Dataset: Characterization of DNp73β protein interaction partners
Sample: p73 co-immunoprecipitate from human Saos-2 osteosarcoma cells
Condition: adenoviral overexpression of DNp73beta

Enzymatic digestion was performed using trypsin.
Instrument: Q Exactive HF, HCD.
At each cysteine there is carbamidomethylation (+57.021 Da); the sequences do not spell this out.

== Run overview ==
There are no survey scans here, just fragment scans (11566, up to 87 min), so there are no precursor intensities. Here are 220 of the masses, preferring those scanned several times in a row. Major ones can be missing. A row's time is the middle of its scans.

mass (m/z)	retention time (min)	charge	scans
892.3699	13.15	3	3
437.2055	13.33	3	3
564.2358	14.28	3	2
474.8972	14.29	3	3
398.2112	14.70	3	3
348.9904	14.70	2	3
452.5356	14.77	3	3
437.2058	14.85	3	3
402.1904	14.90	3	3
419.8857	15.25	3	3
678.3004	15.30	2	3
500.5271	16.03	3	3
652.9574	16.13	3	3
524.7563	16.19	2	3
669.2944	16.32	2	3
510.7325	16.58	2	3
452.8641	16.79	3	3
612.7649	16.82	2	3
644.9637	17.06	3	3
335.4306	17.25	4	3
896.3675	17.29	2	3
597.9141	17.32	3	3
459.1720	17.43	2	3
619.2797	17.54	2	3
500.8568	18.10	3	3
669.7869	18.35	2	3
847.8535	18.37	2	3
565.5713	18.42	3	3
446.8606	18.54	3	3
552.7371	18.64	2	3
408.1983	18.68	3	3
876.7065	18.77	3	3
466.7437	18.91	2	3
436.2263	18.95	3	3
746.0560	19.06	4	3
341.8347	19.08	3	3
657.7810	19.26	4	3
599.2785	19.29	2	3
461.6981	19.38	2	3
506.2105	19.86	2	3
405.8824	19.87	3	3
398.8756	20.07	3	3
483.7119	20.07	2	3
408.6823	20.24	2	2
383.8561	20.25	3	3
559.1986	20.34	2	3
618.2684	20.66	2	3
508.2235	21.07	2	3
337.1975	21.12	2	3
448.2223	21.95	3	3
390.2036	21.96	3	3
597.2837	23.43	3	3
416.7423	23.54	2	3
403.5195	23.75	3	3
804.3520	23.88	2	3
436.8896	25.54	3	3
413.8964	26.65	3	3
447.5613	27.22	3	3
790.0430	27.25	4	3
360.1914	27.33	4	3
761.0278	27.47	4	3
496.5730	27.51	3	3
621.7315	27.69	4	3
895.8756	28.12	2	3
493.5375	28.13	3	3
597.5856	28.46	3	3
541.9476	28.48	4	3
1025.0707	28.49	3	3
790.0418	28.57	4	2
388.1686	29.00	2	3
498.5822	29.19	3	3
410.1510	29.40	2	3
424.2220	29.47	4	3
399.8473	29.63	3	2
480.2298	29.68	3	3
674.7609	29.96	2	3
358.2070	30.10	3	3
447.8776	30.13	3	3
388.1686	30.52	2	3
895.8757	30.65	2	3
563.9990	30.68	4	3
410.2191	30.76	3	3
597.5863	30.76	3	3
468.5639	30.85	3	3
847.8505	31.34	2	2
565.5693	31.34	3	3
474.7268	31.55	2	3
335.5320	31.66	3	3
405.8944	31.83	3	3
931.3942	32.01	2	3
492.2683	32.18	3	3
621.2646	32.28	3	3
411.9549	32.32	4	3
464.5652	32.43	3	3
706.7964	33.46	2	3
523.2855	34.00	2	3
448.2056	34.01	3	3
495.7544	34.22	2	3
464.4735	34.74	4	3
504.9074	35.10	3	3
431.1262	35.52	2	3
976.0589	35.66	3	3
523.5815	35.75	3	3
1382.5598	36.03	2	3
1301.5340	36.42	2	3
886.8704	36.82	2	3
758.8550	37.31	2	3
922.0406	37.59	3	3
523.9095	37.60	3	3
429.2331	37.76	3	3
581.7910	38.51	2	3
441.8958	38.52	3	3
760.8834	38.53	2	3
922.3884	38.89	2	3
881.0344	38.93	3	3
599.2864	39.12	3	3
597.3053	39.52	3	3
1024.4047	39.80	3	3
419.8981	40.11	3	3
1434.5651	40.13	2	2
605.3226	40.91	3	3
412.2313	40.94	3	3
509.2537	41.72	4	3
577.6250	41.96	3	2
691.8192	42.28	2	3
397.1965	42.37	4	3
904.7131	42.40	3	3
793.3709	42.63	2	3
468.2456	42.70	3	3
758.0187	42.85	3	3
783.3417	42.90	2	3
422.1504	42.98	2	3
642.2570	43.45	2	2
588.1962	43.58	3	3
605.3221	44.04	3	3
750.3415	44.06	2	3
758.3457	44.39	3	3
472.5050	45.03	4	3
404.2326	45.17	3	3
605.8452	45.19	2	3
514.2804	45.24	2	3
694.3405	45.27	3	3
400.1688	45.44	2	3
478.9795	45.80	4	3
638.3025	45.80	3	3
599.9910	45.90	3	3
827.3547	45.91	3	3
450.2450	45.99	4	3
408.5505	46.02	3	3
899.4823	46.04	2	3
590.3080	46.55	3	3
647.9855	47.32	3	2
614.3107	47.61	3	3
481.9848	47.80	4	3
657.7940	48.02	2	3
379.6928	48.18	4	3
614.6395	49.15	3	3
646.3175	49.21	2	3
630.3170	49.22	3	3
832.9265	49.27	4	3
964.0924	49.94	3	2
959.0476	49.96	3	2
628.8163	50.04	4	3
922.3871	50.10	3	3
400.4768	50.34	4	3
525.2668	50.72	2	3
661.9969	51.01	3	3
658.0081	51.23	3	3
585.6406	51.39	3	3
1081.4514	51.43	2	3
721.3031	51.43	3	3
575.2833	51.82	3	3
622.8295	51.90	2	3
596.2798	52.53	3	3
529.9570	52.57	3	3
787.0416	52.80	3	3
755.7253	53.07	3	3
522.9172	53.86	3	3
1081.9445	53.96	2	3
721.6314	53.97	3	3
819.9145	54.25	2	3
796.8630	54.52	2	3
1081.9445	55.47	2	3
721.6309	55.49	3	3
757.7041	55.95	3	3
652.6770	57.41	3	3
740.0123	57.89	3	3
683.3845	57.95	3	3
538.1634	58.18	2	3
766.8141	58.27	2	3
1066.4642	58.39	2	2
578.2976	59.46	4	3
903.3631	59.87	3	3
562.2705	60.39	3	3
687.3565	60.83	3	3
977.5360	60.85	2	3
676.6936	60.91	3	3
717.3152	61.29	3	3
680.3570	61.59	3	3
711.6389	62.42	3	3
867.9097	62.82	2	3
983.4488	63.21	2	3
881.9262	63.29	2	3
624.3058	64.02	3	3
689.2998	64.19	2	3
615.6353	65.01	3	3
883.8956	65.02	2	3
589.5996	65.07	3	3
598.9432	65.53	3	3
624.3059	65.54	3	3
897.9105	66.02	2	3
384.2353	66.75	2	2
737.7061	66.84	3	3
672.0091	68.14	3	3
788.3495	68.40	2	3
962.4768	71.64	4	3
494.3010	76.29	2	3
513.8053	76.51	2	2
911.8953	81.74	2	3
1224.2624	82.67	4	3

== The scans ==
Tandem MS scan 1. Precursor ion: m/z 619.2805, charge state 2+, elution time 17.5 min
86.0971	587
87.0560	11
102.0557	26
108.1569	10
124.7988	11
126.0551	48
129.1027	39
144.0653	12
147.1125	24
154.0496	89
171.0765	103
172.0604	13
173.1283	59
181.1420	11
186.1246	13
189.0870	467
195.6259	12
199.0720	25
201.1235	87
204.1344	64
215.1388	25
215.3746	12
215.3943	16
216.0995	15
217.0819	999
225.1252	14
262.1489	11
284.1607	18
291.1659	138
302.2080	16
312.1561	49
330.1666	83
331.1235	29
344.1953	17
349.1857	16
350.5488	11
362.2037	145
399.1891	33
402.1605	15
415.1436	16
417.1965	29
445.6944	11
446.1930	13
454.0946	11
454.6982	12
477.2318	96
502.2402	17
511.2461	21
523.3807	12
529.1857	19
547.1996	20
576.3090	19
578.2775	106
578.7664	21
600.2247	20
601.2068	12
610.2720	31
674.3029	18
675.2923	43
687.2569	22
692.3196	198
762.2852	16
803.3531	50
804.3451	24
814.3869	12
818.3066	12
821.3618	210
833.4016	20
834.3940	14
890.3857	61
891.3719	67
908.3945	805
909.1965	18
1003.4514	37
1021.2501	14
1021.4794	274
Ranking:
- SEISENTDASGK, very strong, 99%
Protein: LIM domain and actin-binding protein 1 (LIMA1, Q9UHB6)
Peak identities: imm. L/I 86.0971, imm. N 87.0560, imm. E 102.0557, y1-H2O 129.1027, y1 147.1125, IS-CO internal 173.1283, y2-H2O 186.1246, a2 189.0870, b2-H2O 199.0720, IS internal 201.1235, y2 204.1344, NT internal 216.0995, b2 217.0819, y3 291.1659, b3-H2O 312.1561, b3 330.1666, SEN internal 331.1235, y4-H2O 344.1953, y4 362.2037, b4-H2O 399.1891, NTDA internal 402.1605, b4 417.1965, y9-H2O 2+ 445.6944, y9 2+ 454.6982, y5 477.2318, y10-H2O 2+ 502.2402, y10 2+ 511.2461, y6 578.2775, precursor-H2O 2+ 610.2720, y7-NH3 675.2923, y7 692.3196, y8-H2O 803.3531, y8 821.3618, y9-H2O 890.3857, y9-NH3 891.3719, y9 908.3945, y10 1021.4794

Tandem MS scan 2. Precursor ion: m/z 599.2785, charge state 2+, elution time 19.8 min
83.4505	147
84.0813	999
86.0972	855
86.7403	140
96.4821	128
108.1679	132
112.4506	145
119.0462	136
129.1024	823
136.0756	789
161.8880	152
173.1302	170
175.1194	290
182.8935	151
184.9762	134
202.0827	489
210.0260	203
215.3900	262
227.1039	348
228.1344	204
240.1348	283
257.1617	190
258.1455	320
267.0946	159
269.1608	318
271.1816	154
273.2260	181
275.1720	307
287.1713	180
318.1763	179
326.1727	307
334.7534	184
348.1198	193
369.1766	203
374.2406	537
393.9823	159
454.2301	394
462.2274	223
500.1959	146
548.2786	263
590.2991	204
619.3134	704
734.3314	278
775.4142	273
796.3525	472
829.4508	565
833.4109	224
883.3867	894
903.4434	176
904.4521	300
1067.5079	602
Ranking:
- GGSISGGGYGSGGGK, strong, 90%
Protein: Keratin, type II cytoskeletal 2 epidermal (KRT2, P35908) (or a close relative), a common contaminant
Peak identities: imm. K-NH3 84.0813, imm. L/I 86.0972, y1-H2O 129.1024, imm. Y 136.0756, b3 202.0827, GSI-H2O internal 240.1348, GSI internal 258.1455, y4 318.1763, y6 462.2274, y10 796.3525, y11 883.3867

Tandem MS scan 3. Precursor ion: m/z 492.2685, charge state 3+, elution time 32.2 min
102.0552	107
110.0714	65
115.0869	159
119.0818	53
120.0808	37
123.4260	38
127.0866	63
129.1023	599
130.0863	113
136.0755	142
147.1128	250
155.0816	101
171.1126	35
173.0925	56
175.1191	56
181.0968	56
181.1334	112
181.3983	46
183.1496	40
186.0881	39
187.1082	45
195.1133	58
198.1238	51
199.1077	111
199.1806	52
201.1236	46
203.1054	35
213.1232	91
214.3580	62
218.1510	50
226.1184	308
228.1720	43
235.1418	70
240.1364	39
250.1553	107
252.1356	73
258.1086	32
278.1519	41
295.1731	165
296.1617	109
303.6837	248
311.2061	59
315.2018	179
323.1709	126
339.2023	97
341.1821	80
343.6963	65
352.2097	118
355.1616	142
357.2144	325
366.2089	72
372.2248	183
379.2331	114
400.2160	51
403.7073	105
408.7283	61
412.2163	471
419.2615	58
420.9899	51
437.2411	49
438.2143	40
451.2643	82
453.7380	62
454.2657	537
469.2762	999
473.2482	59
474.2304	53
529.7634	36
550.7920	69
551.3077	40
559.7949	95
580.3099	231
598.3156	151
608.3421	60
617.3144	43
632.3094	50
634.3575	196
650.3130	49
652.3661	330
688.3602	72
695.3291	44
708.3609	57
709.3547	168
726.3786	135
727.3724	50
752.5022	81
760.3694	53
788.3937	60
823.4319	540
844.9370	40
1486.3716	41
Ranking:
- KVEPPTPQEPGPAK, very strong, 99%
Protein: Myosin phosphatase Rho-interacting protein (MPRIP, Q6WCQ1)
Peak identities: imm. E 102.0552, PG-CO internal 127.0866, y1-H2O 129.1023, y1-NH3 130.0863, y1 147.1128, PG internal 155.0816, PT-CO internal 171.1126, PT-H2O internal 181.0968, PP internal 195.1133, PQ-CO internal 198.1238, PT internal 199.1077, y2-NH3 201.1236, y2 218.1510, PQ internal 226.1184, b2 228.1720, y5 2+ 235.1418, PGP internal 252.1356, QE internal 258.1086, PPT-H2O internal 278.1519, PPT internal 296.1617, y3 315.2018, PGPA internal 323.1709, b3-H2O 339.2023, PQE internal 355.1616, b3 357.2144, b7-H2O 2+ 366.2089, y4 372.2248, y8-NH3 2+ 403.7073, y8 2+ 412.2163, b4-NH3 437.2411, y9-H2O 2+ 453.7380, b4 454.2657, y5 469.2762, y11-H2O 2+ 550.7920, y11 2+ 559.7949, y6-H2O 580.3099, y6 598.3156, b6-H2O 634.3575, PPTPQE internal 650.3130, b6 652.3661, y7-H2O 708.3609, y7-NH3 709.3547, y7 726.3786, y8 823.4319

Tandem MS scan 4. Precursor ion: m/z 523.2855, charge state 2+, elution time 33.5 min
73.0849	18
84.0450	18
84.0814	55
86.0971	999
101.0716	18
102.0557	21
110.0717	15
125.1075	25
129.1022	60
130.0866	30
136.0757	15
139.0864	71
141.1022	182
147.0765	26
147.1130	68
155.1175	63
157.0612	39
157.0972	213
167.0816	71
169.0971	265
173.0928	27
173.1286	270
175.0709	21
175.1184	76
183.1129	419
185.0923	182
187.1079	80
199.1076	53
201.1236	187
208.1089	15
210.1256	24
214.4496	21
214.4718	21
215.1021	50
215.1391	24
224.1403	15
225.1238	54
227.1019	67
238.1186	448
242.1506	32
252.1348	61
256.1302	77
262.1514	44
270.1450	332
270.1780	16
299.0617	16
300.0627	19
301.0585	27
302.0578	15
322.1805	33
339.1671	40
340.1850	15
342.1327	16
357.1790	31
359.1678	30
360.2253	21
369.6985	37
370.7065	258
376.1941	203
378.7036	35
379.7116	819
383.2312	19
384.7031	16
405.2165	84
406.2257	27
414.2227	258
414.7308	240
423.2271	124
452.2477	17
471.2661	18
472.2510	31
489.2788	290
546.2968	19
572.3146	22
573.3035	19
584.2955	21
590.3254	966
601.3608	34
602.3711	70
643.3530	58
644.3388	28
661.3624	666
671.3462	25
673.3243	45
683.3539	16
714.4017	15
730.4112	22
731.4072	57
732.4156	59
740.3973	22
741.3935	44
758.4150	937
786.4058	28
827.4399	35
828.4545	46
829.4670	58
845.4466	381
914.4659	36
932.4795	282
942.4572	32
Ranking:
- LSSPATLNSR, very strong, 99%
Protein: Trypsin (P00761, Sus scrofa), a common contaminant
Peak identities: imm. L/I 86.0971, PA-CO internal 141.1022, SS-CO internal 147.0765, SS-H2O internal 157.0612, SP-CO internal 157.0972, SP-H2O internal 167.0816, PA internal 169.0971, AT internal 173.0928, a2 173.1286, SS internal 175.0709, y1 175.1184, b2-H2O 183.1129, SP internal 185.0923, b2 201.1236, TL internal 215.1391, SPA-H2O internal 238.1186, SPA internal 256.1302, y2 262.1514, b3-H2O 270.1450, y6-H2O 2+ 322.1805, SPAT internal 357.1790, y3-NH3 359.1678, y7-H2O 2+ 370.7065, y3 376.1941, y7 2+ 379.7116, PATL internal 383.2312, y8-H2O 2+ 414.2227, y8 2+ 423.2271, y4-H2O 471.2661, y4-NH3 472.2510, y4 489.2788, y5-H2O 572.3146, y5-NH3 573.3035, y5 590.3254, y6-H2O 643.3530, y6-NH3 644.3388, y6 661.3624, y7-NH3 741.3935, y7 758.4150, y8-H2O 827.4399, y8 845.4466, y9-H2O 914.4659, y9 932.4795

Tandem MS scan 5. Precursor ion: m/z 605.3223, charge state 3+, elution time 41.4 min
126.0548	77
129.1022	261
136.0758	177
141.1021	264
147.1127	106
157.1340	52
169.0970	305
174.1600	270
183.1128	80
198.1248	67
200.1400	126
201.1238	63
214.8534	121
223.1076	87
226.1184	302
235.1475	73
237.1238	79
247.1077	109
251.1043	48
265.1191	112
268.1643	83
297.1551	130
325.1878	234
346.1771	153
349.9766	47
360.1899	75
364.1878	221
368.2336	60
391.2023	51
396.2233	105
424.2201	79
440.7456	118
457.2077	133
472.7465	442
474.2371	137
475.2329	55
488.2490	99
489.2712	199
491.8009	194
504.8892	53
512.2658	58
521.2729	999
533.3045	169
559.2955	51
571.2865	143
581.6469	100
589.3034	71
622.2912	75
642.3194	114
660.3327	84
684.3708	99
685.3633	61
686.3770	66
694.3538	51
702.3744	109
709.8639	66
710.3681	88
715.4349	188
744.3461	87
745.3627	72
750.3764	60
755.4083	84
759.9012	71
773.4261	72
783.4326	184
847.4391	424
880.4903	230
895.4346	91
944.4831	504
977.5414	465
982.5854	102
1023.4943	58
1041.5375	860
Ranking:
- APQVYTIPPPKEQM(+15.99)AK, very strong, 99%
Peak identities: y1-H2O 129.1022, imm. Y 136.0758, a2 141.1021, y1 147.1127, b2 169.0970, PQ-CO internal 198.1248, y2-H2O 200.1400, y2-NH3 201.1238, PQ internal 226.1184, YT-CO internal 237.1238, YT-H2O internal 247.1077, YT internal 265.1191, b3 297.1551, PQV internal 325.1878, VYT-H2O internal 346.1771, VYT internal 364.1878, b4 396.2233, y7 2+ 424.2201, y8-CH4SO 2+ 440.7456, y8 2+ 472.7465, y4-H2O 475.2329, PQVY internal 488.2490, y9-CH4SO 2+ 489.2712, y9-H2O 2+ 512.2658, y9 2+ 521.2729, y5 622.2912, b6-H2O 642.3194, b6 660.3327, y6-CH4SO 686.3770, y12 2+ 709.8639, y12 2+ M+1 710.3681, y6 750.3764, b7-H2O 755.4083, b7 773.4261, y7-CH4SO 783.4326, y7 847.4391, y8-CH4SO 880.4903, y8 944.4831, y9-CH4SO 977.5414, y9 1041.5375

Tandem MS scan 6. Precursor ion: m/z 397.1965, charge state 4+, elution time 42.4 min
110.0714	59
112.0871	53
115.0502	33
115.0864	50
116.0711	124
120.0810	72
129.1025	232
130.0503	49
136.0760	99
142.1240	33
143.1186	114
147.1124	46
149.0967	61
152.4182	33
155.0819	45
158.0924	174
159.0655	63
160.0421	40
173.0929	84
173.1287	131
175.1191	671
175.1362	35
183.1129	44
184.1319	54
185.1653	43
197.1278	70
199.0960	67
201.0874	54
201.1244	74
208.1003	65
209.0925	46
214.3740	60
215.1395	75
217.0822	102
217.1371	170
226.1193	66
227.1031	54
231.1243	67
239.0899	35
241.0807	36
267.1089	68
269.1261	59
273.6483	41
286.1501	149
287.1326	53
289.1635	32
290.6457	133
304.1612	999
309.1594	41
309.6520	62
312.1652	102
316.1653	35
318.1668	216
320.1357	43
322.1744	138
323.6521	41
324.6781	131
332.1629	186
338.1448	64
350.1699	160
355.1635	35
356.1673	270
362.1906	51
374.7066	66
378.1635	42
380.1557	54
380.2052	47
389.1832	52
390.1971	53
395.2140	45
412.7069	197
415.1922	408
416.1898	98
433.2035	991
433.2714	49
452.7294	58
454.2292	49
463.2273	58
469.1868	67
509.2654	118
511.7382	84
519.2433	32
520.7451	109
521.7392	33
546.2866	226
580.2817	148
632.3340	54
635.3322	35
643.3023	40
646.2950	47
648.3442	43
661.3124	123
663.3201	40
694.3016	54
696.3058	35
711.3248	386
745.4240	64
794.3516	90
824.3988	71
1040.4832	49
Ranking:
- NKHEAMITDLEER, very strong, 99%
Protein: Myosin-9 (MYH9, P35579)
Peak identities: imm. H 110.0714, imm. R-NH3 112.0871, y1-NH3 158.0924, EA-CO internal 173.0929, y1 175.1191, IT-H2O internal 197.1278, EA internal 201.0874, y3-H2O 2+ 208.1003, IT internal 215.1395, TD internal 217.0822, b2-NH3 226.1193, HE internal 267.1089, y4 2+ 273.6483, y2-H2O 286.1501, y2-NH3 287.1326, b5 2+ 290.6457, y2 304.1612, b8 3+ 309.1594, HEA-H2O internal 320.1357, HEA internal 338.1448, b6 2+ 356.1673, b3-H2O 362.1906, b3 380.2052, b7 2+ 412.7069, y3-H2O 415.1922, y3 433.2035, b8-H2O 2+ 454.2292, b8 2+ 463.2273, HEAM internal 469.1868, b9-H2O 2+ 511.7382, b9 2+ 520.7451, y4 546.2866, b5 580.2817, y5-H2O 643.3023, y5 661.3124, y11-H2O 2+ 663.3201, b6-NH3 694.3016, b6 711.3248, b7 824.3988, b9 1040.4832

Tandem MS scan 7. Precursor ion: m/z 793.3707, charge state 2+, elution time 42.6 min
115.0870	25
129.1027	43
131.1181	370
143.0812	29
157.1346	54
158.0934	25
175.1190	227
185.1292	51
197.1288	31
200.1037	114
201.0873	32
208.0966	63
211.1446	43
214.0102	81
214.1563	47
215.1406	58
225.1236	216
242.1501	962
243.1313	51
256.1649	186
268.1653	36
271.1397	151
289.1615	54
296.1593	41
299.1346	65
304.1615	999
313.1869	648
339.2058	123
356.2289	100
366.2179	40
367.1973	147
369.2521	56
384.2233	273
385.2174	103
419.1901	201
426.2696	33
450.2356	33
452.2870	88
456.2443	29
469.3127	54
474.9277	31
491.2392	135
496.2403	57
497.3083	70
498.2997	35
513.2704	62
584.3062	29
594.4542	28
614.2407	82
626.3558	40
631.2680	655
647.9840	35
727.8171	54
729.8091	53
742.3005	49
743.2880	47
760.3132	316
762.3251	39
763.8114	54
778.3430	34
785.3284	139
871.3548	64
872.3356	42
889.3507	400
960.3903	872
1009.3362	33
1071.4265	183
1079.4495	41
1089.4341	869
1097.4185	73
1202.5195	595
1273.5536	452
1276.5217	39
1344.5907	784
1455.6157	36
Ranking:
- LQAALEAEEPDDER, very strong, 99%
Protein: Heterogeneous nuclear ribonucleoprotein U-like protein 1 (HNRNPUL1, Q9BUJ2)
Peak identities: AA-CO internal 115.0870, AA internal 143.0812, AL-CO internal 157.1346, y1-NH3 158.0934, y1 175.1190, AL internal 185.1292, QA internal 200.1037, EA internal 201.0873, a2 214.1563, b2-NH3 225.1236, b2 242.1501, AAL internal 256.1649, QAA internal 271.1397, b3-NH3 296.1593, y2 304.1615, b3 313.1869, a4 356.2289, b4-H2O 366.2179, b4-NH3 367.1973, b4 384.2233, y3 419.1901, a5 469.3127, b5 497.3083, y5-NH3 614.2407, b6 626.3558, y5 631.2680, y13-H2O 2+ 727.8171, y6-H2O 742.3005, y6-NH3 743.2880, y6 760.3132, y7 889.3507, y8 960.3903, y9-H2O 1071.4265, y9 1089.4341, y10 1202.5195, y11 1273.5536, y12 1344.5907, y13-NH3 1455.6157

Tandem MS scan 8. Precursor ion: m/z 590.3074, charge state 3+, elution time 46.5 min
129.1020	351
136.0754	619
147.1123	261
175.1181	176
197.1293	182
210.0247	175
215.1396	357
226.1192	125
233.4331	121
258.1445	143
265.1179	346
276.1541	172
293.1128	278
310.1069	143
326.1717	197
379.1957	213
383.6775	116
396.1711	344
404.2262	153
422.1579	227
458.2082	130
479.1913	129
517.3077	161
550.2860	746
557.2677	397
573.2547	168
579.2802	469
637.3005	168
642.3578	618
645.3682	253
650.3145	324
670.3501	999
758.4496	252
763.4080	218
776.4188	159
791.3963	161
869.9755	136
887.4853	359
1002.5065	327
Ranking:
- DREVGIPPEQSLETAK, strong, 90%
Protein: Actin-related protein 3 (ACTR3, P61158)
Peak identities: y1-H2O 129.1020, y1 147.1123, y10 2+ 550.2860, b5 557.2677, a6 642.3578, b6 670.3501, y7 776.4188, y9 1002.5065

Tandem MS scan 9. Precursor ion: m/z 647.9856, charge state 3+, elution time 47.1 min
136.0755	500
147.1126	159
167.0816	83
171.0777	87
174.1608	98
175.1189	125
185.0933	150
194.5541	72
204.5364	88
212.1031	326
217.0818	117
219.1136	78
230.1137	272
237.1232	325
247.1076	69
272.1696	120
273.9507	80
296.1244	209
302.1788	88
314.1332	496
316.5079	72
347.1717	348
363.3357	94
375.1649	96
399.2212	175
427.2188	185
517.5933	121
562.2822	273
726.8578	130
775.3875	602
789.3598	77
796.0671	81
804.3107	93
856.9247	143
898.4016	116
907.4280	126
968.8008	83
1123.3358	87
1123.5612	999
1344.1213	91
Ranking:
- GATYPSEIPKEDSTTFAK, strong, 90%
Protein: LIM domain only protein 7 (LMO7, Q8WWI1)
Peak identities: imm. Y 136.0755, y1 147.1126, PS-H2O internal 167.0816, PS internal 185.0933, b3-H2O 212.1031, SE internal 217.0818, FA internal 219.1136, b3 230.1137, PSE-H2O internal 296.1244, PSE internal 314.1332, b4-H2O 375.1649, PSEI internal 427.2188, y10 2+ 562.2822, y13 2+ 726.8578, y14 2+ 775.3875, b15 2+ 789.3598, y15 2+ 856.9247, y8 898.4016, y10 1123.5612

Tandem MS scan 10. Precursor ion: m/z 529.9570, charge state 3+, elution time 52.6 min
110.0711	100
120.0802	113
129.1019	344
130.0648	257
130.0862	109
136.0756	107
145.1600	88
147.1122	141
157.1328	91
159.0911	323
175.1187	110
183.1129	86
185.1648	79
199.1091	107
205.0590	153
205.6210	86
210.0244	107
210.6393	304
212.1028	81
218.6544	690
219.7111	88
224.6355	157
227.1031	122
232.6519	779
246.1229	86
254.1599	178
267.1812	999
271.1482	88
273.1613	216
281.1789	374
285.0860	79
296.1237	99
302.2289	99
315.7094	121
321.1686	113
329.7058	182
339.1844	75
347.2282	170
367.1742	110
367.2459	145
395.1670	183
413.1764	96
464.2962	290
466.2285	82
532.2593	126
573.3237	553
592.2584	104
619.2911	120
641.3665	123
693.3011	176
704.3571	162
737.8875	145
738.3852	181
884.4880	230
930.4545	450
Ranking:
- LPRPPPPEMPESLK, very strong, 99%
Protein: Solute carrier family 25 member 3 (SLC25A3, Q00325)
Peak identities: y1-H2O 129.1019, y1-NH3 130.0862, y1 147.1122, b3-H2O 2+ 175.1187, b4 2+ 232.6519, b5 2+ 281.1789, b6 2+ 329.7058, y3 347.2282, b3 367.2459, b4 464.2962, y5 573.3237, b6-NH3 641.3665, y6 704.3571, y13 2+ 737.8875, y13 2+ M+1 738.3852, b8 884.4880, y8 930.4545

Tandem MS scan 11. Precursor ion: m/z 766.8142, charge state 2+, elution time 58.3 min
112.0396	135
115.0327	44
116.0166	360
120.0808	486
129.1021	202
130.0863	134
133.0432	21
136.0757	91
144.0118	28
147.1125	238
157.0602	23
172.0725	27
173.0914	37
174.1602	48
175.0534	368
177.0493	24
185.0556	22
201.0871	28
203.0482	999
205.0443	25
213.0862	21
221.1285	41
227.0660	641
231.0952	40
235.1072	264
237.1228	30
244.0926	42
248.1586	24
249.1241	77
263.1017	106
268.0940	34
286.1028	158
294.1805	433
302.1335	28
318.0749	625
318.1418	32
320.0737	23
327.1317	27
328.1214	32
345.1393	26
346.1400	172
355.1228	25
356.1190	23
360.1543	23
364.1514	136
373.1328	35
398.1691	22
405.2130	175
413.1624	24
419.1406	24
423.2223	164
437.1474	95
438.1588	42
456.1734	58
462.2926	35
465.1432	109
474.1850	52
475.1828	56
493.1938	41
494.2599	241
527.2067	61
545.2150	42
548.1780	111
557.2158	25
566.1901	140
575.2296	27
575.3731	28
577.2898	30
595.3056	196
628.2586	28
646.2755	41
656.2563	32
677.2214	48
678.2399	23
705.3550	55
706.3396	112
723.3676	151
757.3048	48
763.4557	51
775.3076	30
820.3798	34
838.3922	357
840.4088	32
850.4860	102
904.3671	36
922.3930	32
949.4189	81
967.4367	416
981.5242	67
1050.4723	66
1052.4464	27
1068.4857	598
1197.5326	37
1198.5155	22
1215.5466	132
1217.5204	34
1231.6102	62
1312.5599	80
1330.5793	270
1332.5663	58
Ranking:
- (+42.01)-CDFTEDQTAEFK, very strong, 99%
Protein: Myosin light polypeptide 6 (MYL6, P60660)
Peak identities: imm. F 120.0808, y1-H2O 129.1021, y1-NH3 130.0863, imm. C(cam) 133.0432, y1 147.1125, TA internal 173.0914, a1 175.0534, AE internal 201.0871, b1 203.0482, TE-H2O internal 213.0862, FT-CO internal 221.1285, TE internal 231.0952, DF-CO internal 235.1072, DQ internal 244.0926, FT internal 249.1241, DF internal 263.1017, y2 294.1805, TAE internal 302.1335, b2 318.0749, DQT-H2O internal 327.1317, DQT internal 345.1393, DFT-H2O internal 346.1400, EDQ-H2O internal 355.1228, DFT internal 364.1514, EDQ internal 373.1328, y3-H2O 405.2130, y3 423.2223, a3 437.1474, b3 465.1432, TEDQ internal 474.1850, DFTE internal 493.1938, y4 494.2599, b4-H2O 548.1780, b4 566.1901, y5 595.3056, b5-H2O 677.2214, y6-H2O 705.3550, y6-NH3 706.3396, y6 723.3676, y7-H2O 820.3798, y7 838.3922, y8-H2O 949.4189, y8 967.4367, y9-H2O 1050.4723, y9 1068.4857, y10-H2O 1197.5326, y10-NH3 1198.5155, y10 1215.5466, y11-H2O 1312.5599, y11 1330.5793

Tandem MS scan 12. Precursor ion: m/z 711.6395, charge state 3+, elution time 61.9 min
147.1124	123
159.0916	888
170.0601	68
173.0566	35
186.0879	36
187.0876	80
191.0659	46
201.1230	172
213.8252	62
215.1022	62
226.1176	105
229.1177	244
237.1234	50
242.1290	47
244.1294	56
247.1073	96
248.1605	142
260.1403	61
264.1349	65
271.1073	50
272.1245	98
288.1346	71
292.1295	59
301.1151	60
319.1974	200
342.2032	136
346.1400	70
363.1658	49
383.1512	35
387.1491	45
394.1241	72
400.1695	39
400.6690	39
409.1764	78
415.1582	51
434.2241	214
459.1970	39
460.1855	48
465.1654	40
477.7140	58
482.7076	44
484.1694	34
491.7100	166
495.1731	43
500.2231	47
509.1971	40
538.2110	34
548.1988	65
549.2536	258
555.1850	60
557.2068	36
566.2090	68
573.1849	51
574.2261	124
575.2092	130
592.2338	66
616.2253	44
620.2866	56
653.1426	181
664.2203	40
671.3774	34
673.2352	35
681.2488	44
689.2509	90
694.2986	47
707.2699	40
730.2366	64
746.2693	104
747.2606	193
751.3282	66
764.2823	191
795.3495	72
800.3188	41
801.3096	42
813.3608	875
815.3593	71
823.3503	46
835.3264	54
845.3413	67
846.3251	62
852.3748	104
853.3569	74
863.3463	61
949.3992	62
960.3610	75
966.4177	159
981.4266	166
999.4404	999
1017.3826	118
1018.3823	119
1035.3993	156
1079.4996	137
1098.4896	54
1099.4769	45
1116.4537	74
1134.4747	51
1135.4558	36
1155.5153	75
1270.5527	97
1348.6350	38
Ranking:
- QYANDN(+0.98)GVDGVWTYDDATK, strong, 95%
Protein: Immunoglobulin G-binding protein G (spg, P06654, Streptococcus sp.), a common contaminant
Peak identities: y1 147.1124, imm. W 159.0916, N(+0.98)G internal 173.0566, AN internal 186.0879, VD internal 215.1022, y2 248.1605, WT-CO internal 260.1403, a2 264.1349, N(+0.98)GV internal 272.1245, WT internal 288.1346, b2 292.1295, AND internal 301.1151, y3 319.1974, b3-NH3 346.1400, b3 363.1658, DN(+0.98)GV internal 387.1491, YDD internal 394.1241, y4 434.2241, b4-H2O 459.1970, b4-NH3 460.1855, y8-NH3 2+ 491.7100, TYDD internal 495.1731, y8 2+ 500.2231, y5 549.2536, b5-H2O 574.2261, b5-NH3 575.2092, b5 592.2338, b6-H2O 689.2509, y6-H2O 694.2986, b6 707.2699, b7-H2O 746.2693, b7-NH3 747.2606, b7 764.2823, y7-H2O 795.3495, y7 813.3608, b8-H2O 845.3413, b8-NH3 846.3251, b8 863.3463, b9-H2O 960.3610, y8-H2O 981.4266, y8 999.4404, b10-H2O 1017.3826, b10-NH3 1018.3823, b10 1035.3993, b11-H2O 1116.4537, b11 1134.4747, y10 1155.5153, y11 1270.5527

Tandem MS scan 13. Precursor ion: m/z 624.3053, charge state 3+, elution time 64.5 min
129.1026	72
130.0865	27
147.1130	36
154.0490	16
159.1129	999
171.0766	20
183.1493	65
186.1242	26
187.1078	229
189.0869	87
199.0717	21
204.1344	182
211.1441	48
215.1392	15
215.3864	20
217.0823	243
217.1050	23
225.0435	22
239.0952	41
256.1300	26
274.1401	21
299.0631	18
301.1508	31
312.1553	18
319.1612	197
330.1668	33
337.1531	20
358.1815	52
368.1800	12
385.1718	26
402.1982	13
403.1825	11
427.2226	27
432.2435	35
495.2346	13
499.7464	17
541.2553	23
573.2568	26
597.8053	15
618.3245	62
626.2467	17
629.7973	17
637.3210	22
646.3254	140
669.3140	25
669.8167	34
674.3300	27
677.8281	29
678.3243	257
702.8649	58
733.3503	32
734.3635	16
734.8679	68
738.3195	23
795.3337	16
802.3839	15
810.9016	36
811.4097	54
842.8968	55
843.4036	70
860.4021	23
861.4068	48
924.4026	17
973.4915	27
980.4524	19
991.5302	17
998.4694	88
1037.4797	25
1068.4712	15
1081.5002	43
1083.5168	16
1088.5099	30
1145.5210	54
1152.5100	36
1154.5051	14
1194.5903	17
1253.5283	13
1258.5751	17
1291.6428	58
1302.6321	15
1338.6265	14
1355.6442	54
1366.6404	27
Ranking:
- SVSELPIM(+15.99)HQDWLN(+0.98)GK, very strong, 99%
Peak identities: y1-H2O 129.1026, y1-NH3 130.0865, y1 147.1130, a2 159.1129, LP-CO internal 183.1493, y2-H2O 186.1242, b2 187.1078, SE-CO internal 189.0869, SE-H2O internal 199.0717, y2 204.1344, LP internal 211.1441, SE internal 217.0823, b3-H2O 256.1300, b3 274.1401, y5-NH3 2+ 301.1508, SEL-H2O internal 312.1553, y3 319.1612, SEL internal 330.1668, PIM(+15.99) internal 358.1815, b4-H2O 385.1718, b4 403.1825, y4 432.2435, y9-CH4SO 2+ 541.2553, y9 2+ 573.2568, y5 618.3245, y10 2+ 629.7973, y11-CH4SO 2+ 646.3254, y11-H2O 2+ 669.3140, y11-NH3 2+ 669.8167, y11 2+ 678.3243, y12-CH4SO 2+ 702.8649, y6 733.3503, y12 2+ 734.8679, PIM(+15.99)HQD internal 738.3195, y14-CH4SO 2+ 810.9016, y14-CH4SO 2+ M+1 811.4097, y14 2+ 842.8968, y7-H2O 843.4036, y7 861.4068, y8-H2O 980.4524, y8 998.4694, y9-CH4SO 1081.5002, y10-CH4SO 1194.5903, y11-CH4SO 1291.6428, y11-NH3 1338.6265, y11 1355.6442

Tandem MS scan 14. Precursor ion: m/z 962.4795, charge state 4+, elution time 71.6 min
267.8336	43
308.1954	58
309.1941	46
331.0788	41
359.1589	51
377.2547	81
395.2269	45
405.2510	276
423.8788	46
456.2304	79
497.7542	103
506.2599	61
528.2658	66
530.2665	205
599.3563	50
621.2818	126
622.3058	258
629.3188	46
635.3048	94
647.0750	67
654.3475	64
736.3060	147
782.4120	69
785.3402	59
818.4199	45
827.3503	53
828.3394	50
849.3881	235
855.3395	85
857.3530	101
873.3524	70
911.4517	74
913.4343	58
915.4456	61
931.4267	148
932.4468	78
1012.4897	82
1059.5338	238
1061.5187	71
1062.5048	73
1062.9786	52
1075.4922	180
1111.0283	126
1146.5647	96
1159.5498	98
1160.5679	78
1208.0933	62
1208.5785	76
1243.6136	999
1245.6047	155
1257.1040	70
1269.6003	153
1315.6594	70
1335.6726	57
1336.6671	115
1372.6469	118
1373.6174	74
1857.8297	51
Ranking:
- ALDEVTSSQPPPLPPPPPPAQETQEPSPILDSEETR, strong, 90%
Protein: Drebrin (DBN1, Q16643)
Peak identities: PPL internal 308.1954, PSPI internal 395.2269, PPPL internal 405.2510, b5 528.2658, y9 2+ 530.2665, PPPLPP internal 599.3563, y5 621.2818, y11 2+ 622.3058, b6 629.3188, y6 736.3060, y7 849.3881, b9-H2O 913.4343, b9 931.4267, y9 1059.5338, y19 2+ 1062.5048, y20 2+ 1111.0283, y10 1146.5647, y21 2+ 1159.5498, y22 2+ 1208.0933, y11 1243.6136, b13 1335.6726, y12 1372.6469

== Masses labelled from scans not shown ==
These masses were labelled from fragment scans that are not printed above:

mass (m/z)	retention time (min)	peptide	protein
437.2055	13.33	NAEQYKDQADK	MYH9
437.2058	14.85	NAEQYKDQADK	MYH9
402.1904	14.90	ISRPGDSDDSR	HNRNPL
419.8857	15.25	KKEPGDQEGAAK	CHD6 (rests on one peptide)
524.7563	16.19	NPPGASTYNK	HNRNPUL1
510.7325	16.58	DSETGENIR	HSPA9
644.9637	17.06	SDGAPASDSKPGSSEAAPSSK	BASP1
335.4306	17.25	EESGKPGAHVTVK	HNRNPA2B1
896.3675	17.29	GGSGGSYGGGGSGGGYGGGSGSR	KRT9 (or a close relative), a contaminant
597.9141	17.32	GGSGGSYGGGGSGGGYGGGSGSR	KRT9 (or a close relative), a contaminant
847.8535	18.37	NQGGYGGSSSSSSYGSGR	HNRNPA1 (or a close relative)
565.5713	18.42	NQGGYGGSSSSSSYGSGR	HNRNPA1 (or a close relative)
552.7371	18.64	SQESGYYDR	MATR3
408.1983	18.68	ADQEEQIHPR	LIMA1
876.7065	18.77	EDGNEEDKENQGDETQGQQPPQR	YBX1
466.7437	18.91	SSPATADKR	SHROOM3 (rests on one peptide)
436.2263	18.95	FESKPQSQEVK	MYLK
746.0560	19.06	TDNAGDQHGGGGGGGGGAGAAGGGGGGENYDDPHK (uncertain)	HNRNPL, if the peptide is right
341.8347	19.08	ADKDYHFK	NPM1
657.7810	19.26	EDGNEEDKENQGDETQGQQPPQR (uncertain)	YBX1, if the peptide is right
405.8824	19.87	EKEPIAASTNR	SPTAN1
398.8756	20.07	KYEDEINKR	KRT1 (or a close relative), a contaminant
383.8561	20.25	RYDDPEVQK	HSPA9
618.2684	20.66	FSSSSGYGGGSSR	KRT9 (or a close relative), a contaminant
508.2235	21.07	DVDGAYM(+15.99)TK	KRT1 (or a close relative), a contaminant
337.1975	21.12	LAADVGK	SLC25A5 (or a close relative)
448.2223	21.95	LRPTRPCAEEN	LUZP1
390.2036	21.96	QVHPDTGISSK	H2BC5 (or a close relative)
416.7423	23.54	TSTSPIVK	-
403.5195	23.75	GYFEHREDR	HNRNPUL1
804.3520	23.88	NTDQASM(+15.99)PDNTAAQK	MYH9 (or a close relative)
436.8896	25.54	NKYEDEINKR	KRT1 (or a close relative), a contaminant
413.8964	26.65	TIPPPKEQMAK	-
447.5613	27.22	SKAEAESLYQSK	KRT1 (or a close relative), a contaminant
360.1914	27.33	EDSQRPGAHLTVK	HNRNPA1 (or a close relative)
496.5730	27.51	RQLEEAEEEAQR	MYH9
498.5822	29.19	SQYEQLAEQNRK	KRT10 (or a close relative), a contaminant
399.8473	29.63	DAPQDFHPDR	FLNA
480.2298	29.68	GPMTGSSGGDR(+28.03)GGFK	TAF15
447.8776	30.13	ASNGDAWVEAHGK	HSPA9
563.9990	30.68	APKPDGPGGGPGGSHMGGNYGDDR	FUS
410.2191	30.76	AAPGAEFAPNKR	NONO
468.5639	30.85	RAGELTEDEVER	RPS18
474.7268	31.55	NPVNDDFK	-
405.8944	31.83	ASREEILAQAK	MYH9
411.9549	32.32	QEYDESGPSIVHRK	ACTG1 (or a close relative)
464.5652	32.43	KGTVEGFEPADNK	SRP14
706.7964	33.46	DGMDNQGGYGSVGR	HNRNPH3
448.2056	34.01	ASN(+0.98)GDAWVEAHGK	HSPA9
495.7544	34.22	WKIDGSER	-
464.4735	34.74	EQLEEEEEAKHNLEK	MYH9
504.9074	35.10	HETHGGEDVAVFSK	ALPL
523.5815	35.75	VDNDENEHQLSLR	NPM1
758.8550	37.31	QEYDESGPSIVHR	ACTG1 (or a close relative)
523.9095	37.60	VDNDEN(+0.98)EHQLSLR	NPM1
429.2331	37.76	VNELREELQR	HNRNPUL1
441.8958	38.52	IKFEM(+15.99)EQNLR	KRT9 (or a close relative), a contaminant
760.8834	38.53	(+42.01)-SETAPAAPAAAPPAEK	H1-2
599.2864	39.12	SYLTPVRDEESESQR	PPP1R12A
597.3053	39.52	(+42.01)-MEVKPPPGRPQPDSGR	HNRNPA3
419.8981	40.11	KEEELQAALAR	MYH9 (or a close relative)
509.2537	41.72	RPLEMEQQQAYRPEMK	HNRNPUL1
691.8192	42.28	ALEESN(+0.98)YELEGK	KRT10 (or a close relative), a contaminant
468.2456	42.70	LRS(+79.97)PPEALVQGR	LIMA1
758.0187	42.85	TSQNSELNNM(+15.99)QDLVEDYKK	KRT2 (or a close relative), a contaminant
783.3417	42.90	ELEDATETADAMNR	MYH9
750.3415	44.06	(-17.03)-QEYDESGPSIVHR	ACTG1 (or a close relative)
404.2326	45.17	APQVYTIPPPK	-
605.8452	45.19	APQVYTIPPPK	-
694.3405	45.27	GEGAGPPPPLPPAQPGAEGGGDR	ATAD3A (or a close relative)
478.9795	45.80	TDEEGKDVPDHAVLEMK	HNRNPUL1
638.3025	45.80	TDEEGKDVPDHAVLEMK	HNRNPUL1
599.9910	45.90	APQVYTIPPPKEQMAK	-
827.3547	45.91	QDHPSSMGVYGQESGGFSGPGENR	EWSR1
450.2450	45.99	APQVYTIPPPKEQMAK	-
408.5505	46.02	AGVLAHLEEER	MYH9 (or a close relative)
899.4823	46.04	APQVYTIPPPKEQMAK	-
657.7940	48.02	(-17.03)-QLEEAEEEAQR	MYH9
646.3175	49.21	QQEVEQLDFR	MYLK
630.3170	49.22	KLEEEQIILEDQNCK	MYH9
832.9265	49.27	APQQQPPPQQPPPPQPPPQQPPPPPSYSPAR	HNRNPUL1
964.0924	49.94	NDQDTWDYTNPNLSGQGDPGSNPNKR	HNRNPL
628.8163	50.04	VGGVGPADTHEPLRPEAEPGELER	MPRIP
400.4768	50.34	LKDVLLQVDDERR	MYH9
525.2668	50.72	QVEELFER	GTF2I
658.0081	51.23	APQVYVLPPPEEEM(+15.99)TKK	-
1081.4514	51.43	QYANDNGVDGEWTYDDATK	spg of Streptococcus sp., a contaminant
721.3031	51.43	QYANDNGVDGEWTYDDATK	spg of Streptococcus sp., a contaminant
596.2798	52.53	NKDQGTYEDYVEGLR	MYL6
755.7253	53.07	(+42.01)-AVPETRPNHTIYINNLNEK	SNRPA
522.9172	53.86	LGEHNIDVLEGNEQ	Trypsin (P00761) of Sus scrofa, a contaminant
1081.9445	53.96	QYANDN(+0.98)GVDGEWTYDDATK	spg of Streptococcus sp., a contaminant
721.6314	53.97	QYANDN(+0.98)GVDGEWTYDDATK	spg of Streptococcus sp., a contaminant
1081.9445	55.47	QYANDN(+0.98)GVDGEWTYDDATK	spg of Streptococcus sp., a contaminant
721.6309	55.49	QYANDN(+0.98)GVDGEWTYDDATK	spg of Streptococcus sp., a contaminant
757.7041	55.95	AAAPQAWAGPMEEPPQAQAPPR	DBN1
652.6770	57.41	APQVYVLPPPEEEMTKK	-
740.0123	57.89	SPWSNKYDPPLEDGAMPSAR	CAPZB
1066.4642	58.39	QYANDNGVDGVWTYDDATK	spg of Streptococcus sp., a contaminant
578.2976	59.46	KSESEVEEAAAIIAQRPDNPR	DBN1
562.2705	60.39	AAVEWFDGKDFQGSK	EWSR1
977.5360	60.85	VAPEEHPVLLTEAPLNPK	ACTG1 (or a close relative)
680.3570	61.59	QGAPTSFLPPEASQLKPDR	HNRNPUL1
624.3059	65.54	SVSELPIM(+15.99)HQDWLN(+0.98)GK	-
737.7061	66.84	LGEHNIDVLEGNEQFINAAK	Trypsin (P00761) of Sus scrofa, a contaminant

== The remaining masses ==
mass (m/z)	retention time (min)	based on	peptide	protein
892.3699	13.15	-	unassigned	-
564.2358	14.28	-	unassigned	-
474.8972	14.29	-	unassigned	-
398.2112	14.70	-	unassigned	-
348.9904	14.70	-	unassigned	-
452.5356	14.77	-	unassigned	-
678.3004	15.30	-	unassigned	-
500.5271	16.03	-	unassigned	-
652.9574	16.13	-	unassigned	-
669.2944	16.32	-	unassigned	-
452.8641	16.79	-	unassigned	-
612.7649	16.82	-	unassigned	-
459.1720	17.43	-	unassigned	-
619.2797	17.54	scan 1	SEISENTDASGK	LIMA1
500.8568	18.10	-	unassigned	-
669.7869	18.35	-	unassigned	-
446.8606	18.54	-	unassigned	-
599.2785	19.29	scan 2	GGSISGGGYGSGGGK	KRT2 (or a close relative), a contaminant
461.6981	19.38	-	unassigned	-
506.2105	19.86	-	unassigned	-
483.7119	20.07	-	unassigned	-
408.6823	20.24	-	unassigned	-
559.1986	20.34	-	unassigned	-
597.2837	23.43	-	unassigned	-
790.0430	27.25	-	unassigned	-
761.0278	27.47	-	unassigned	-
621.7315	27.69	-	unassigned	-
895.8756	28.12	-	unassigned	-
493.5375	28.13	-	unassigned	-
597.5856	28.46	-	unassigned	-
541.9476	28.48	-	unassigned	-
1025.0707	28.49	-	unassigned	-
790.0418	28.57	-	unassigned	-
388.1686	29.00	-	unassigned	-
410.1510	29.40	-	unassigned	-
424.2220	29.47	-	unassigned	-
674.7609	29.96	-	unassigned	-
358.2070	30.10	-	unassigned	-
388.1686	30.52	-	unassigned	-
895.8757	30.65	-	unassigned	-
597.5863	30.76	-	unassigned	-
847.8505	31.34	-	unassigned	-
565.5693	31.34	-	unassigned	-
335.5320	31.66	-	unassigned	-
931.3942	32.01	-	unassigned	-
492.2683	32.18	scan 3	KVEPPTPQEPGPAK	MPRIP
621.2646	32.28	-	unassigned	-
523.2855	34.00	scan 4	LSSPATLNSR	Trypsin (P00761) of Sus scrofa, a contaminant
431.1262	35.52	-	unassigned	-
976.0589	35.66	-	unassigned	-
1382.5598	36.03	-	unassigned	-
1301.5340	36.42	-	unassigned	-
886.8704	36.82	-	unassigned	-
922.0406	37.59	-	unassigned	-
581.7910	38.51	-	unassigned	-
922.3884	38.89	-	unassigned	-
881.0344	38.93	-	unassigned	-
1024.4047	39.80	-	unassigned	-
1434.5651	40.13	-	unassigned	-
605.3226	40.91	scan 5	APQVYTIPPPKEQM(+15.99)AK	-
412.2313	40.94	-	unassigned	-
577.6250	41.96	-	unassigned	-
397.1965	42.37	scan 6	NKHEAMITDLEER	MYH9
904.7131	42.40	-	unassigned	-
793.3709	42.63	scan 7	LQAALEAEEPDDER	HNRNPUL1
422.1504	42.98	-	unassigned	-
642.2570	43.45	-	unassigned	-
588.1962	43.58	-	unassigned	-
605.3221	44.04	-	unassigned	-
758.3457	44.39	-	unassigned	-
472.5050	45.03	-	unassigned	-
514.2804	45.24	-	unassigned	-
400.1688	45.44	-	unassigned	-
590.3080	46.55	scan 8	DREVGIPPEQSLETAK	ACTR3
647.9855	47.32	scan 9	GATYPSEIPKEDSTTFAK	LMO7
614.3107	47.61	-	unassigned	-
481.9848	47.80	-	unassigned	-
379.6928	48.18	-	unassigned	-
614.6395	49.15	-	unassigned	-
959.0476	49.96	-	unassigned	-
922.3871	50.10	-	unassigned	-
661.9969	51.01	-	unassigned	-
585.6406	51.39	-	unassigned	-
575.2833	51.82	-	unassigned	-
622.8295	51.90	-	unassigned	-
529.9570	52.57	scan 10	LPRPPPPEMPESLK	SLC25A3
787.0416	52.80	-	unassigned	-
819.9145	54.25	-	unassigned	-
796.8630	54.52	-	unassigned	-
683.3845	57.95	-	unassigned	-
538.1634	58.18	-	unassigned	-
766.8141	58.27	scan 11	(+42.01)-CDFTEDQTAEFK	MYL6
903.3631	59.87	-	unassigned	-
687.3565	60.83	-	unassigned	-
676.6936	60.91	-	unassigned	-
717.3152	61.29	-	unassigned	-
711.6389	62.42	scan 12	QYANDN(+0.98)GVDGVWTYDDATK	spg of Streptococcus sp., a contaminant
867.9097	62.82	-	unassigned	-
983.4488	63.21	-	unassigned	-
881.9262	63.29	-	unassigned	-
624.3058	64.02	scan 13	SVSELPIM(+15.99)HQDWLN(+0.98)GK	-
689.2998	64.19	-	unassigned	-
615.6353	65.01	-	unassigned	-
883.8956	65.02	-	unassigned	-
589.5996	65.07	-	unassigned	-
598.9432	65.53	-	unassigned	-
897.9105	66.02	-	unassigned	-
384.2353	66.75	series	likely an ethoxylated polymer, one of a series 44.026 Da apart in neutral mass	-
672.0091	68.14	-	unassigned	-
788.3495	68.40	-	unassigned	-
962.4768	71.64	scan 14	ALDEVTSSQPPPLPPPPPPAQETQEPSPILDSEETR	DBN1
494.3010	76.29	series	likely an ethoxylated polymer, one of a series 44.026 Da apart in neutral mass	-
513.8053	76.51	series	likely an ethoxylated polymer, one of a series 44.026 Da apart in neutral mass	-
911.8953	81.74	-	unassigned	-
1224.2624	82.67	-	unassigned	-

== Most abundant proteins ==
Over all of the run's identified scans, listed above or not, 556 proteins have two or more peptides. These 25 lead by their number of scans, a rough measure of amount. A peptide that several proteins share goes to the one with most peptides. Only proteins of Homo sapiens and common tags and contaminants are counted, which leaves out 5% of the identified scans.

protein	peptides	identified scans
Myosin-9 (MYH9, P35579)	150	310
Actin, cytoplasmic 2 (ACTG1, P63261)	43	140
Keratin, type II cytoskeletal 1 (KRT1, P04264), a common contaminant	39	91
Immunoglobulin G-binding protein G (spg, P06654, Streptococcus sp.), a common contaminant	26	84
Spectrin alpha chain, non-erythrocytic 1 (SPTAN1, Q13813)	66	82
Heterogeneous nuclear ribonucleoprotein U-like protein 1 (HNRNPUL1, Q9BUJ2)	30	81
Myosin-10 (MYH10, P35580)	52	62
Keratin, type I cytoskeletal 10 (KRT10, P13645), a common contaminant	25	62
LIM domain and actin-binding protein 1 (LIMA1, Q9UHB6)	33	61
Spectrin beta chain, non-erythrocytic 1 (SPTBN1, Q01082)	48	60
Drebrin (DBN1, Q16643)	35	58
Stress-70 protein, mitochondrial (HSPA9, P38646)	32	58
Leucine zipper protein 1 (LUZP1, Q86V48)	43	52
Protein phosphatase 1 regulatory subunit 12A (PPP1R12A, O14974)	38	52
LIM domain only protein 7 (LMO7, Q8WWI1)	43	51
Myosin phosphatase Rho-interacting protein (MPRIP, Q6WCQ1)	36	51
Filamin-A (FLNA, P21333)	41	48
Endoplasmic reticulum chaperone BiP (HSPA5, P11021)	33	47
Keratin, type I cytoskeletal 9 (KRT9, P35527), a common contaminant	24	44
Trypsin (P00761, Sus scrofa), a common contaminant	18	42
Ankycorbin (RAI14, Q9P0K7)	33	41
Cytospin-A (SPECC1L, Q69YQ0)	31	37
Keratin, type II cytoskeletal 2 epidermal (KRT2, P35908), a common contaminant	21	35
Heat shock cognate 71 kDa protein (HSPA8, P11142)	25	33
Myosin light chain kinase, smooth muscle (MYLK, Q15746)	28	31